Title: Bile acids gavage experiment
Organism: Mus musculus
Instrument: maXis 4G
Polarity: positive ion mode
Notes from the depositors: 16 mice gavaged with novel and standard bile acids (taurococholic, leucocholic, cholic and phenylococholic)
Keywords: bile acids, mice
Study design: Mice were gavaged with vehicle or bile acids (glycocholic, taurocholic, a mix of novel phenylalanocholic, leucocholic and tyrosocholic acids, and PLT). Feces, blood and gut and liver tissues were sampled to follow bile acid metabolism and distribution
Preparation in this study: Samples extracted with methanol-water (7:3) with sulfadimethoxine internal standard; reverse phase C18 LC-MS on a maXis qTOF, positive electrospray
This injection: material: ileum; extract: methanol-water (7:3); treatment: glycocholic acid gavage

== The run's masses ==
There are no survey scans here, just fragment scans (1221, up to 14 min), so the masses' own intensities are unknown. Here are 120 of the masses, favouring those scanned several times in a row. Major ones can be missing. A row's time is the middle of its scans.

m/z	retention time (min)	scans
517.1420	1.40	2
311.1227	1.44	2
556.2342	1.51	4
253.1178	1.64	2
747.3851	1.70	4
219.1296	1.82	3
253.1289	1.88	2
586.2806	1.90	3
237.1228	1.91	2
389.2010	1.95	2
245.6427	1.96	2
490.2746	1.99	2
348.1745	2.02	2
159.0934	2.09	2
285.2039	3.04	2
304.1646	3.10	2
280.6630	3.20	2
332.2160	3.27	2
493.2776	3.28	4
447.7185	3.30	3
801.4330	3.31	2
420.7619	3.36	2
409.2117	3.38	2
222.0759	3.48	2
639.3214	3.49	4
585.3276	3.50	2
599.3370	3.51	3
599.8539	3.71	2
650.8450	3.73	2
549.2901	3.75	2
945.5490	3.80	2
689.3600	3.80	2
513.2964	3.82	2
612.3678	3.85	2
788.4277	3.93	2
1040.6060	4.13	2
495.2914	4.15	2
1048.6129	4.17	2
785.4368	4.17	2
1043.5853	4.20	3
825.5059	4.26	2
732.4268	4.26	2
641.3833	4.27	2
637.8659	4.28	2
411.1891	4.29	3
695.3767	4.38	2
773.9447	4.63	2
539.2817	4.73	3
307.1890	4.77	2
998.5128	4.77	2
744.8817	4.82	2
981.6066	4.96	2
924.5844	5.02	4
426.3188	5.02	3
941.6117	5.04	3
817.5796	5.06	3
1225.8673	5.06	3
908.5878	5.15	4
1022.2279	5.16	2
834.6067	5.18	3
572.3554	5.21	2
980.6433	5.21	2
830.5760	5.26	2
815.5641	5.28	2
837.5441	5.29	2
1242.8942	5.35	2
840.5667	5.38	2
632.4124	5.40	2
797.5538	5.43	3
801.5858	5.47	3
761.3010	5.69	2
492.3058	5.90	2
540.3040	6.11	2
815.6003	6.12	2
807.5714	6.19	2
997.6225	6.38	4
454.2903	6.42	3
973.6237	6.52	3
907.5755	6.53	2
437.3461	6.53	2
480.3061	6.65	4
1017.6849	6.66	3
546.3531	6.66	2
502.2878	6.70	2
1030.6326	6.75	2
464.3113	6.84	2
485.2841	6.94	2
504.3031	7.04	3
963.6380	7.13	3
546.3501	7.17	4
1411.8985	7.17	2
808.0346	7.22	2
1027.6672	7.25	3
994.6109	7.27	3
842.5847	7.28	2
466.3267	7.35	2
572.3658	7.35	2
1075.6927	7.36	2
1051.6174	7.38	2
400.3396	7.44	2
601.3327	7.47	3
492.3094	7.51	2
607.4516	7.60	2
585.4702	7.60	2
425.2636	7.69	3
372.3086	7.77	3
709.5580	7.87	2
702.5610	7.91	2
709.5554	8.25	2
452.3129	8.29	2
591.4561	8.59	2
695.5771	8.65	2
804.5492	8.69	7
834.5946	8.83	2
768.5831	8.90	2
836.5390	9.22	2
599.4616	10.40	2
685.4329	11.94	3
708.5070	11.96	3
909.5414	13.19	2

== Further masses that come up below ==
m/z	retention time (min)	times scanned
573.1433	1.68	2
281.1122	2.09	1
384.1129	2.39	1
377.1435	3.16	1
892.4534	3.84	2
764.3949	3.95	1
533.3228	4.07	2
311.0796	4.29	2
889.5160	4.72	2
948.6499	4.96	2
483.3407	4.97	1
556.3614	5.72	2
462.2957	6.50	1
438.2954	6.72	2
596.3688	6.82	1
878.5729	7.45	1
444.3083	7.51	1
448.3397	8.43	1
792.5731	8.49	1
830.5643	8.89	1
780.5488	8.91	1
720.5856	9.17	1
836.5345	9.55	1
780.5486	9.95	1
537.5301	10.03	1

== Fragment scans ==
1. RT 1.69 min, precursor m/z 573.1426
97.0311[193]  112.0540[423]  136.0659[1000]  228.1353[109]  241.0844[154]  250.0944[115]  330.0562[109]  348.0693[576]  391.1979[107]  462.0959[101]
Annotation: Likely CpA, Nc1ccn(C2OC(CO)C(OP(=O)(O)OCC3OC(n4cnc5c(N)ncnc54)C(O)C3O)C2O)c(=O)n1 or a close isomer (C19H25N8O11P, [M+H]+).
Chance of each structure for C19H25N8O11P [M+H]+: 0.21 CpA, Nc1ccn(C2OC(CO)C(OP(=O)(O)OCC3OC(n4cnc5c(N)ncnc54)C(O)C3O)C2O)c(=O)n1; 0.19 Nc1ccn(C2OC(COP(=O)(O)OC3C(O)C(CO)OC3n3cnc4c(N)ncnc43)C(O)C2O)c(=O)n1; 0.18 Nc1ccn(C2OC(COP(=O)(O)OC3C(CO)OC(n4cnc5c(N)ncnc54)C3O)C(O)C2O)c(=O)n1; 0.06 Nc1ccn(C2OC(CO)C(O)C2OP(=O)(O)OCC2OC(n3cnc4c(N)ncnc43)C(O)C2O)c(=O)n1; 0.04 Nc1ccn(C2OC(CO)C(C(OP(=O)(O)O)C3OC(n4cnc5c(N)ncnc54)C(O)C3O)C2O)c(=O)n1; 0.32 something else
Assigned peaks: 391.1979 C17H25N7O4+•

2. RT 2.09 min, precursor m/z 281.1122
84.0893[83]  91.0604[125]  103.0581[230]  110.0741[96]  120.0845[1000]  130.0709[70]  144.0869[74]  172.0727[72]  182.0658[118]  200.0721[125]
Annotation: Likely Asp-Phe, NC(CC(=O)O)C(=O)NC(Cc1ccccc1)C(=O)O or a close isomer (C13H16N2O5, [M+H]+). Much of the strong signal is not assigned to this ion.

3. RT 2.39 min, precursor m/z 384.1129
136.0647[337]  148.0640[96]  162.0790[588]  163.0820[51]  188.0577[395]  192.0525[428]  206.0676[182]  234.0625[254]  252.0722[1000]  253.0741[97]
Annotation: Neutral formula C14H17N5O8 ([M+H]+); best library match S-N6-succinyladenosine, SMILES O=C(O)CC(Nc1ncnc2c1ncn2C1OC(CO)C(O)C1O)C(=O)O. Isomers are not excluded. (Purine nucleosides).
Assigned peaks: 162.0790 C9H10N2O+•; 188.0577 C8H6N5O+ (C6H12O7 lost); 192.0525 C7H6N5O2+ (C7H12O6 lost); 206.0676 C8H8N5O2+ (C6H10O6 lost); 234.0625 C9H8N5O3+ (C5H10O5 lost)

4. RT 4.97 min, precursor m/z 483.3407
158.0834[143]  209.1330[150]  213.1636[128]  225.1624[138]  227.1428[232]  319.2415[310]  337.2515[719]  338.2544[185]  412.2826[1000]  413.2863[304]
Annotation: [M+NH4]+ of glycocholic acid (C26H43NO6); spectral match. CC(CCC(=O)NCC(=O)O)C1CCC2C3C(O)CC4CC(O)CCC4(C)C3CC(O)C12C. (Lipids and lipid-like molecules / Steroids and steroid derivatives).
Assigned peaks: 158.0834 C10H10N2+•; 209.1330 C16H17+; 213.1636 C16H21+; 227.1428 C16H19O+; 319.2415 C24H31+; 337.2515 C24H33O+; 412.2826 C23H40O6+•

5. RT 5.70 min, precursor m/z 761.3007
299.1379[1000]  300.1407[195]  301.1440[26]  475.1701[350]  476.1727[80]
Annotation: Tentatively Bilirubin glucuronide, C=CC1=C(C)C(=Cc2[nH]c(Cc3[nH]c(C=C4NC(=O)C(C)=C4C=C)c(C)c3CCC(=O)O)c(CCC(=O)OC3OC(C(=O)O)C(O)C(O)C3O)c2C)NC1=O or a related isomer (C39H44N4O12, [M+H]+). Likely class: Tetrapyrroles and derivatives.
Chance of each structure for C39H44N4O12 [M+H]+: 0.23 Bilirubin glucuronide, C=CC1=C(C)C(=Cc2[nH]c(Cc3[nH]c(C=C4NC(=O)C(C)=C4C=C)c(C)c3CCC(=O)O)c(CCC(=O)OC3OC(C(=O)O)C(O)C(O)C3O)c2C)NC1=O; 0.21 mono(glucosyluronic acid)bilirubin, C=CC1=C(C)C(=Cc2[nH]c(Cc3[nH]c(C=C4NC(=O)C(C)=C4C=C)c(C)c3CCC(=O)OC3OC(C(=O)O)C(O)C(O)C3O)c(CCC(=O)O)c2C)NC1=O; 0.03 C=CC1=C(C)C(=Cc2[nH]c(Cc3[nH]c(C=C4NC(=O)C(C)=C4C=C)c(C)c3CCC(=O)O)c(CCC(=O)OC3C(O)C(O)OC(C(=O)O)C3O)c2C)NC1=O; 0.03 C=CC1=C(C)C(=Cc2[nH]c(Cc3[nH]c(C=C4NC(=O)C(C)=C4C=C)c(C)c3CCC(=O)O)c(CCC(=O)OC3C(O)OC(C(=O)O)C(O)C3O)c2C)NC1=O; 0.50 something else
Assigned peaks: 299.1379 C14H21NO6+•

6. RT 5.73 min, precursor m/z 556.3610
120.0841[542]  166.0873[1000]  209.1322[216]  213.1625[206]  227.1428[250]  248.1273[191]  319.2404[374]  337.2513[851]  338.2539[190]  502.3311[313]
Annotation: C33H49NO6, seen as [M+H]+. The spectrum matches Phe-CA, CC(CCC(=O)NC(Cc1ccccc1)C(=O)O)C1CCC2C3C(O)CC4CC(O)CCC4(C)C3CC(O)C12C (MSI level 2).
Assigned peaks: 166.0873 C9H12NO2+; 209.1322 C16H17+; 227.1428 C16H19O+; 502.3311 C33H44NO3+ (3 H2O lost)

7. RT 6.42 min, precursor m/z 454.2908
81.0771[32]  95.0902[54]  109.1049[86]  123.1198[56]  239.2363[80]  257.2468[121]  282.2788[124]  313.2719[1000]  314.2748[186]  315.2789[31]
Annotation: Fragments are those of a lysophosphatidylethanolamine. Mass fits LPE 16:0, C21H44NO7P, as [M+H]+.
Assigned peaks: 239.2363 C16H31O+; 257.2468 C16H33O2+ (C5H12NO5P lost); 282.2788 C18H36NO+ (C3H9O6P lost)

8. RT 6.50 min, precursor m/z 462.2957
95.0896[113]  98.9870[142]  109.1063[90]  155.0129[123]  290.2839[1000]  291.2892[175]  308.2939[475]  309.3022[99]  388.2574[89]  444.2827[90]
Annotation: Likely the lipid LPE O-18:3 (C23H44NO6P, [M+H]+). This scan alone may not settle the call.
Assigned peaks: 290.2839 C20H36N+ (C3H9O6P lost); 308.2939 C20H38NO+ (C3H7O5P lost)

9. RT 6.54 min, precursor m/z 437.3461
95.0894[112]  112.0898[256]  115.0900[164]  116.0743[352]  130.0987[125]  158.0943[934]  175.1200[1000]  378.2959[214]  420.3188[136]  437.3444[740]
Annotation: Lipid FA 18:2 amide of arginine (C24H44N4O3, [M+H]+), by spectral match. Compound class: N-acyl amide.
Assigned peaks: 175.1200 C6H15N4O2+; 437.3444 C24H45N4O3+ precursor

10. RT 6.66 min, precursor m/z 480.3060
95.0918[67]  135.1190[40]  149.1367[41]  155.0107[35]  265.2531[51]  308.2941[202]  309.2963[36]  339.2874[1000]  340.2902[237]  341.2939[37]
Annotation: lysophosphatidylethanolamine; LPE 18:1; C23H46NO7P; [M+H]+.
Assigned peaks: 265.2531 C18H33O+; 308.2941 C20H38NO+ (C3H9O6P lost)

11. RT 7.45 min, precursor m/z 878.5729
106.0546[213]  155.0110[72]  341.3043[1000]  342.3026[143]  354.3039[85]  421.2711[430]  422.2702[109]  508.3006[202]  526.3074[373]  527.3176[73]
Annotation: A weak lead: PI 36:3, C45H81O13P, [M+NH4]+. This scan alone may not settle the call.
Assigned peaks: 155.0110 C3H8O5P+; 341.3043 C21H41O3+; 421.2711 C21H42O6P+; 422.2702 C27H36NO3+; 526.3074 C28H47O7P+•

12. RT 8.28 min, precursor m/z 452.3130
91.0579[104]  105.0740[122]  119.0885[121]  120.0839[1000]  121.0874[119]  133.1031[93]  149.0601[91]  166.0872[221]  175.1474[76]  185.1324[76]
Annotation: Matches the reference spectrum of FA 20:4 amide of phenylalanine: C29H41NO3, ion [M+H]+. Belongs to N-acyl amide.
Assigned peaks: 149.0601 C9H9O2+; 166.0872 C9H12NO2+; 175.1474 C13H19+; 185.1324 C14H17+

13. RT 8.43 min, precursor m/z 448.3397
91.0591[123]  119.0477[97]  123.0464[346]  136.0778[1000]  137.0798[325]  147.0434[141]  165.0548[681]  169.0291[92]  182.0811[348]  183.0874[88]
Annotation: Level 2: C27H45NO4 | [M+H]+ | CCCCCCCCCCCCCCCCCC(=O)NC(Cc1ccc(O)cc1)C(=O)O Chain isomers are possible.
Assigned peaks: 147.0434 C9H7O2+; 165.0548 C9H9O3+; 182.0811 C9H12NO3+

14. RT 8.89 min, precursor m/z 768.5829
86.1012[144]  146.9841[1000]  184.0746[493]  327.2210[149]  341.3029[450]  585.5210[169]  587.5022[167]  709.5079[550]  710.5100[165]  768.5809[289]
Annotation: Likely the lipid PC O-34:1 (C42H84NO7P, [M+Na]+).
Assigned peaks: 146.9841 C4H4O4P+; 184.0746 C5H15NO4P+; 585.5210 C37H70NaO3+ (C5H14NO4P lost); 587.5022 C36H68NaO4+ (C6H16NO3P lost); 768.5809 C42H84NNaO7P+ precursor

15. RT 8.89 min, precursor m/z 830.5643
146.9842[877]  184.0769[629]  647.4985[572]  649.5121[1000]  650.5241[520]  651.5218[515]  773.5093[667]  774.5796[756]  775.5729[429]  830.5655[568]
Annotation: Likely the lipid PC 38:5 (C46H82NO8P, [M+Na]+). This scan alone may not settle the call.
Assigned peaks: 146.9842 C4H4O4P+; 184.0769 C12H10NO+; 650.5241 C37H74NNaO4P+ (C9H8O4 lost); 773.5093 C43H75NaO8P+ (C3H7N lost); 830.5655 C46H82NNaO8P+ precursor

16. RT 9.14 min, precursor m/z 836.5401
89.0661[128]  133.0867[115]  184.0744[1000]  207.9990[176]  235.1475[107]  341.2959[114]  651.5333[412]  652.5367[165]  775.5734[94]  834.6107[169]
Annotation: [M+H]+ of PS 40:6, C46H78NO10P (rule-based lipid annotation).
Assigned peaks: 235.1475 C18H19+

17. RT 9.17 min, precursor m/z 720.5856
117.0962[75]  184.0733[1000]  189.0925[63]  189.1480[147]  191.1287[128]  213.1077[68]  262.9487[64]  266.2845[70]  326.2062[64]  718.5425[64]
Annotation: Lipid: PC O-32:0 (C40H82NO7P, [M+H]+).
Assigned peaks: 184.0733 C5H15NO4P+; 189.1480 C10H21O3+; 191.1287 C9H19O4+; 266.2845 C18H36N+

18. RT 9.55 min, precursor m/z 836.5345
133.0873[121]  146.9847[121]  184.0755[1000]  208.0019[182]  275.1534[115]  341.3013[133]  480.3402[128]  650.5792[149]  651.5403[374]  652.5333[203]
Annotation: A weak lead: PC 38:7;O2, C46H78NO10P, [M+H]+. This scan alone may not settle the call.
Assigned peaks: 146.9847 C4H4O4P+; 184.0755 C12H10NO+; 652.5333 C42H70NO4+ (C4H9O6P lost)

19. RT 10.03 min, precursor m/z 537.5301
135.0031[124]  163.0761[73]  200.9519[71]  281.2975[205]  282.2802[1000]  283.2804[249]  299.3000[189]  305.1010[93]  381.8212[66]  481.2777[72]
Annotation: Tentatively N-[2-(hexadecanoylamino)ethyl]hexadecanamide, CCCCCCCCCCCCCCCC(=O)NCCNC(=O)CCCCCCCCCCCCCCC or a related isomer (C34H68N2O2, [M+H]+). This scan alone may not settle the call.
Assigned peaks: 282.2802 C18H36NO+

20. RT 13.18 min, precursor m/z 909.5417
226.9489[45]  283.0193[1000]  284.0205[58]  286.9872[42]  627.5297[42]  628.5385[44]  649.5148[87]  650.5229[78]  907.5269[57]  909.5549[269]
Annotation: A weak lead: PI 38:4, C47H83O13P, [M+Na]+.
Assigned peaks: 283.0193 C6H13NaO9P+; 909.5549 C47H83NaO13P+ precursor

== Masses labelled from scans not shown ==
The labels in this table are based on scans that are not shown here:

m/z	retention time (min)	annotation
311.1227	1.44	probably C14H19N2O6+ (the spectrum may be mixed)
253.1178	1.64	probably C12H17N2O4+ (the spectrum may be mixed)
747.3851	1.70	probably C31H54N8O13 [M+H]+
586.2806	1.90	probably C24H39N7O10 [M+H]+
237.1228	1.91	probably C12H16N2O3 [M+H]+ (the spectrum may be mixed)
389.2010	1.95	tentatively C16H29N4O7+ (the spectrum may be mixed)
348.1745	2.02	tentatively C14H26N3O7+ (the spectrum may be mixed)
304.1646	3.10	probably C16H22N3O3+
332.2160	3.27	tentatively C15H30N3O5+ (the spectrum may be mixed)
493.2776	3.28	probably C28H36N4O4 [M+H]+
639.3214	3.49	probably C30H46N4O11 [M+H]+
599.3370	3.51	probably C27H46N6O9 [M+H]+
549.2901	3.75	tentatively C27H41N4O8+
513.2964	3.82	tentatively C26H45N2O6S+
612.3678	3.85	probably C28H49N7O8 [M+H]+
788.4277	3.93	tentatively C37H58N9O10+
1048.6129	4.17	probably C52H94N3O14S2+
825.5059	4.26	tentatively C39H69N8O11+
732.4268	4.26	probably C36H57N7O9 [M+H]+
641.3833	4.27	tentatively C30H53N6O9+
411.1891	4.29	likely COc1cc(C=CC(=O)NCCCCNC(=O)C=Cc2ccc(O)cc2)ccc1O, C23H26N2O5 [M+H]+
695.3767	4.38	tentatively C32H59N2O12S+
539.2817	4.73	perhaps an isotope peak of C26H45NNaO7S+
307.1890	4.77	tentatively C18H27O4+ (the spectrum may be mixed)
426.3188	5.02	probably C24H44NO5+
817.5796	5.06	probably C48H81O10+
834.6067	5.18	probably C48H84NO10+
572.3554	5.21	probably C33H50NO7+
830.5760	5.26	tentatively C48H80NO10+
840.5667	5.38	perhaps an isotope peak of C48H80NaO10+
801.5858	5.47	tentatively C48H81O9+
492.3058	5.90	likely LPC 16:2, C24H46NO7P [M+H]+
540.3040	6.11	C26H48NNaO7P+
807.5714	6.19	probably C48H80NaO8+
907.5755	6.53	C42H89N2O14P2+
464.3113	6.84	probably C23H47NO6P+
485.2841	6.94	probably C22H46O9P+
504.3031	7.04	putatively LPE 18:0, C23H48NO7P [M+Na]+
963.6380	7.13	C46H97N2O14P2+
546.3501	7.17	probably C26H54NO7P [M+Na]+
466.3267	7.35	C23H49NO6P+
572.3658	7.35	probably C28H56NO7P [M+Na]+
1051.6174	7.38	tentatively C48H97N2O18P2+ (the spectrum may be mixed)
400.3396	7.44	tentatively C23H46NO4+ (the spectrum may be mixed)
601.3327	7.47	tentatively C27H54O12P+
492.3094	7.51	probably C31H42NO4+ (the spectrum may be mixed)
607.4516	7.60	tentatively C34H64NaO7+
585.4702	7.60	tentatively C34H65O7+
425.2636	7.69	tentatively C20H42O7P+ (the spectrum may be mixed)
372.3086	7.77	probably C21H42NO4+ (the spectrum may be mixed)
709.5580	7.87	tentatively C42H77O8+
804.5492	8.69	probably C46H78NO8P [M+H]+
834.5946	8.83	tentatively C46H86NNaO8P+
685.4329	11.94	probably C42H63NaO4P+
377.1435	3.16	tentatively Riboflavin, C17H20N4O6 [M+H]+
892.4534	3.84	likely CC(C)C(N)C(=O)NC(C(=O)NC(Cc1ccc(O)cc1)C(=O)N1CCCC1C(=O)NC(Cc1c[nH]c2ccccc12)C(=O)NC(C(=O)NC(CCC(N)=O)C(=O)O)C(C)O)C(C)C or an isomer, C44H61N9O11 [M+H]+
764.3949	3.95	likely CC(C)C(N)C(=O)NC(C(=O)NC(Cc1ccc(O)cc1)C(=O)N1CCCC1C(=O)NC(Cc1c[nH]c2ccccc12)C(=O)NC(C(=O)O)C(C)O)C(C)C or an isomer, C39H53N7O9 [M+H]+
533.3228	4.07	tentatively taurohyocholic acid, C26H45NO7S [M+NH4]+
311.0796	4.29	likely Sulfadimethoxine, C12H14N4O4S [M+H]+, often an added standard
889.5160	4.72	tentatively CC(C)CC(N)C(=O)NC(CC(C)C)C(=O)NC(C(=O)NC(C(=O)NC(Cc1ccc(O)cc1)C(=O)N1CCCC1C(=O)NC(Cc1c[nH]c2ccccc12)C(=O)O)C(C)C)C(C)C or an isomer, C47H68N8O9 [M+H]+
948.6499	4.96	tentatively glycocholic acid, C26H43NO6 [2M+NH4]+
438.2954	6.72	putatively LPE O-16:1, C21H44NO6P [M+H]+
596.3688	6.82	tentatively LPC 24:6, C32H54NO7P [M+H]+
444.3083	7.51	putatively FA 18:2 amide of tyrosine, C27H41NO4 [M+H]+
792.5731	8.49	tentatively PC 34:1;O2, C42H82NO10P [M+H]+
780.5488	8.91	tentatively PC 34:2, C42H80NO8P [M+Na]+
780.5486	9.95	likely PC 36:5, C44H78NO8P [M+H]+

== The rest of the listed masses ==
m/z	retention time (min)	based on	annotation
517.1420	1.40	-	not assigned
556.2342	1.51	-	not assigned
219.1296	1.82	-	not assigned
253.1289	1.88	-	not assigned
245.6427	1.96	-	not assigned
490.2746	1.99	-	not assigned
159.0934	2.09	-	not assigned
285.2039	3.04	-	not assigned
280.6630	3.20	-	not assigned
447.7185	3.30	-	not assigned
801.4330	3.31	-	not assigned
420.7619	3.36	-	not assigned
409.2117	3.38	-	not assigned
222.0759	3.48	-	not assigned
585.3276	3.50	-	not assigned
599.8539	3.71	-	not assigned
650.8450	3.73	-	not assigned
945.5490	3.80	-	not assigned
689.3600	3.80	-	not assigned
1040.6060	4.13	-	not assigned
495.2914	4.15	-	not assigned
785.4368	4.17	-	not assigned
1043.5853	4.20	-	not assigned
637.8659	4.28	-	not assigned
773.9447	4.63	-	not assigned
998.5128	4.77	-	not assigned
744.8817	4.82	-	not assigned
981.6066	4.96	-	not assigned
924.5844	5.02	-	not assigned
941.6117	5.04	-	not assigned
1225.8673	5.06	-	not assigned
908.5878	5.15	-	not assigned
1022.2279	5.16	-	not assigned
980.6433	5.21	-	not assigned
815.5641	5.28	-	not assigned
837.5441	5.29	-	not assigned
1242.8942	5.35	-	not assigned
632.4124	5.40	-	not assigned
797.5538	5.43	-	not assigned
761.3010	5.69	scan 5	tentatively Bilirubin glucuronide or an isomer, C39H44N4O12 [M+H]+
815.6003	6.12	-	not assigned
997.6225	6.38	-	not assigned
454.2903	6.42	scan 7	LPE 16:0, C21H44NO7P [M+H]+
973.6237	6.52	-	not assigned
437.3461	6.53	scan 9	putatively FA 18:2 amide of arginine, C24H44N4O3 [M+H]+
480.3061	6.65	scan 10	LPE 18:1, C23H46NO7P [M+H]+
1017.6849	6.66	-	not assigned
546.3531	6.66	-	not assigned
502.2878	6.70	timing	probably [M+Na]+ of the molecule that gives 480.3061 (LPE 18:1)
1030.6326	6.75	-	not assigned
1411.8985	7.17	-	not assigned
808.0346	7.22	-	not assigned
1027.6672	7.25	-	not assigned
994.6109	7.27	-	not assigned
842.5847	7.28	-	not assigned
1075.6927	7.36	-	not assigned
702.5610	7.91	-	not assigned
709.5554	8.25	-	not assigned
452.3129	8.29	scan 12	putatively FA 20:4 amide of phenylalanine, C29H41NO3 [M+H]+
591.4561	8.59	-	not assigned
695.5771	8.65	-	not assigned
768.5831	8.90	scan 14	likely PC O-34:1, C42H84NO7P [M+Na]+
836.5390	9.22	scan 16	PS 40:6, C46H78NO10P [M+H]+
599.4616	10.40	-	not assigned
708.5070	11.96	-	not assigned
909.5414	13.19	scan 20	tentatively PI 38:4, C47H83O13P [M+Na]+
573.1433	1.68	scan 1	likely CpA or an isomer, C19H25N8O11P [M+H]+
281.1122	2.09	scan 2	likely Asp-Phe or an isomer, C13H16N2O5 [M+H]+ (the spectrum may be mixed)
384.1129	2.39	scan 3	putatively S-N6-succinyladenosine, C14H17N5O8 [M+H]+
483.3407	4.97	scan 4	putatively glycocholic acid, C26H43NO6 [M+NH4]+
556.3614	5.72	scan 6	putatively Phe-CA, C33H49NO6 [M+H]+
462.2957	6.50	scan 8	likely LPE O-18:3, C23H44NO6P [M+H]+
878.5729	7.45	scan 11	tentatively PI 36:3, C45H81O13P [M+NH4]+
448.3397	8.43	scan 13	putatively CCCCCCCCCCCCCCCCCC(=O)NC(Cc1ccc(O)cc1)C(=O)O or an isomer, C27H45NO4 [M+H]+
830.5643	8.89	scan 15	likely PC 38:5, C46H82NO8P [M+Na]+
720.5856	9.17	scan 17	PC O-32:0, C40H82NO7P [M+H]+
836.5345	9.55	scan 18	tentatively PC 38:7;O2, C46H78NO10P [M+H]+
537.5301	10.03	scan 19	tentatively N-[2-(hexadecanoylamino)ethyl]hexadecanamide or an isomer, C34H68N2O2 [M+H]+, usually a lab contaminant

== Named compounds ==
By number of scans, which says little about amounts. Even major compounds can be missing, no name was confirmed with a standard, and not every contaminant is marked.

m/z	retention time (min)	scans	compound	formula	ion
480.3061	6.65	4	LPE 18:1	C23H46NO7P	[M+H]+
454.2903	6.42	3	LPE 16:0	C21H44NO7P	[M+H]+
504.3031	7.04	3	putatively LPE 18:0	C23H48NO7P	[M+Na]+
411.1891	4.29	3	likely COc1cc(C=CC(=O)NCCCCNC(=O)C=Cc2ccc(O)cc2)ccc1O	C23H26N2O5	[M+H]+
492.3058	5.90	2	likely LPC 16:2	C24H46NO7P	[M+H]+
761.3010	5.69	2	tentatively Bilirubin glucuronide or an isomer	C39H44N4O12	[M+H]+
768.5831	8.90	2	likely PC O-34:1	C42H84NO7P	[M+Na]+
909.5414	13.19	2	tentatively PI 38:4	C47H83O13P	[M+Na]+
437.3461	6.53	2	putatively FA 18:2 amide of arginine	C24H44N4O3	[M+H]+
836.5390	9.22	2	PS 40:6	C46H78NO10P	[M+H]+
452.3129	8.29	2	putatively FA 20:4 amide of phenylalanine	C29H41NO3	[M+H]+
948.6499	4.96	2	tentatively glycocholic acid	C26H43NO6	[2M+NH4]+
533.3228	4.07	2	tentatively taurohyocholic acid	C26H45NO7S	[M+NH4]+
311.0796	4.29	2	likely Sulfadimethoxine, often an added standard	C12H14N4O4S	[M+H]+
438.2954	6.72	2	putatively LPE O-16:1	C21H44NO6P	[M+H]+
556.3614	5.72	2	putatively Phe-CA	C33H49NO6	[M+H]+
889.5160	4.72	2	tentatively CC(C)CC(N)C(=O)NC(CC(C)C)C(=O)NC(C(=O)NC(C(=O)NC(Cc1ccc(O)cc1)C(=O)N1CCCC1C(=O)NC(Cc1c[nH]c2ccccc12)C(=O)O)C(C)C)C(C)C or an isomer	C47H68N8O9	[M+H]+
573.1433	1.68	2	likely CpA or an isomer	C19H25N8O11P	[M+H]+
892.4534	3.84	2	likely CC(C)C(N)C(=O)NC(C(=O)NC(Cc1ccc(O)cc1)C(=O)N1CCCC1C(=O)NC(Cc1c[nH]c2ccccc12)C(=O)NC(C(=O)NC(CCC(N)=O)C(=O)O)C(C)O)C(C)C or an isomer	C44H61N9O11	[M+H]+
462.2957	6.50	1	likely LPE O-18:3	C23H44NO6P	[M+H]+
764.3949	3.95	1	likely CC(C)C(N)C(=O)NC(C(=O)NC(Cc1ccc(O)cc1)C(=O)N1CCCC1C(=O)NC(Cc1c[nH]c2ccccc12)C(=O)NC(C(=O)O)C(C)O)C(C)C or an isomer	C39H53N7O9	[M+H]+
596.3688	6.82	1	tentatively LPC 24:6	C32H54NO7P	[M+H]+
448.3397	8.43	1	putatively CCCCCCCCCCCCCCCCCC(=O)NC(Cc1ccc(O)cc1)C(=O)O or an isomer	C27H45NO4	[M+H]+
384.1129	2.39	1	putatively S-N6-succinyladenosine	C14H17N5O8	[M+H]+
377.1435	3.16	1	tentatively Riboflavin	C17H20N4O6	[M+H]+
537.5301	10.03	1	tentatively N-[2-(hexadecanoylamino)ethyl]hexadecanamide or an isomer, usually a lab contaminant	C34H68N2O2	[M+H]+
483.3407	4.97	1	putatively glycocholic acid	C26H43NO6	[M+NH4]+
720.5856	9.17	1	PC O-32:0	C40H82NO7P	[M+H]+
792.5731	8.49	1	tentatively PC 34:1;O2	C42H82NO10P	[M+H]+
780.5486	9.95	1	likely PC 36:5	C44H78NO8P	[M+H]+
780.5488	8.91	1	tentatively PC 34:2	C42H80NO8P	[M+Na]+
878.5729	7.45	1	tentatively PI 36:3	C45H81O13P	[M+NH4]+
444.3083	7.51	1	putatively FA 18:2 amide of tyrosine	C27H41NO4	[M+H]+
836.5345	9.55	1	tentatively PC 38:7;O2	C46H78NO10P	[M+H]+
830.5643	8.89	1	likely PC 38:5	C46H82NO8P	[M+Na]+
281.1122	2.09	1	likely Asp-Phe or an isomer (the spectrum may be mixed)	C13H16N2O5	[M+H]+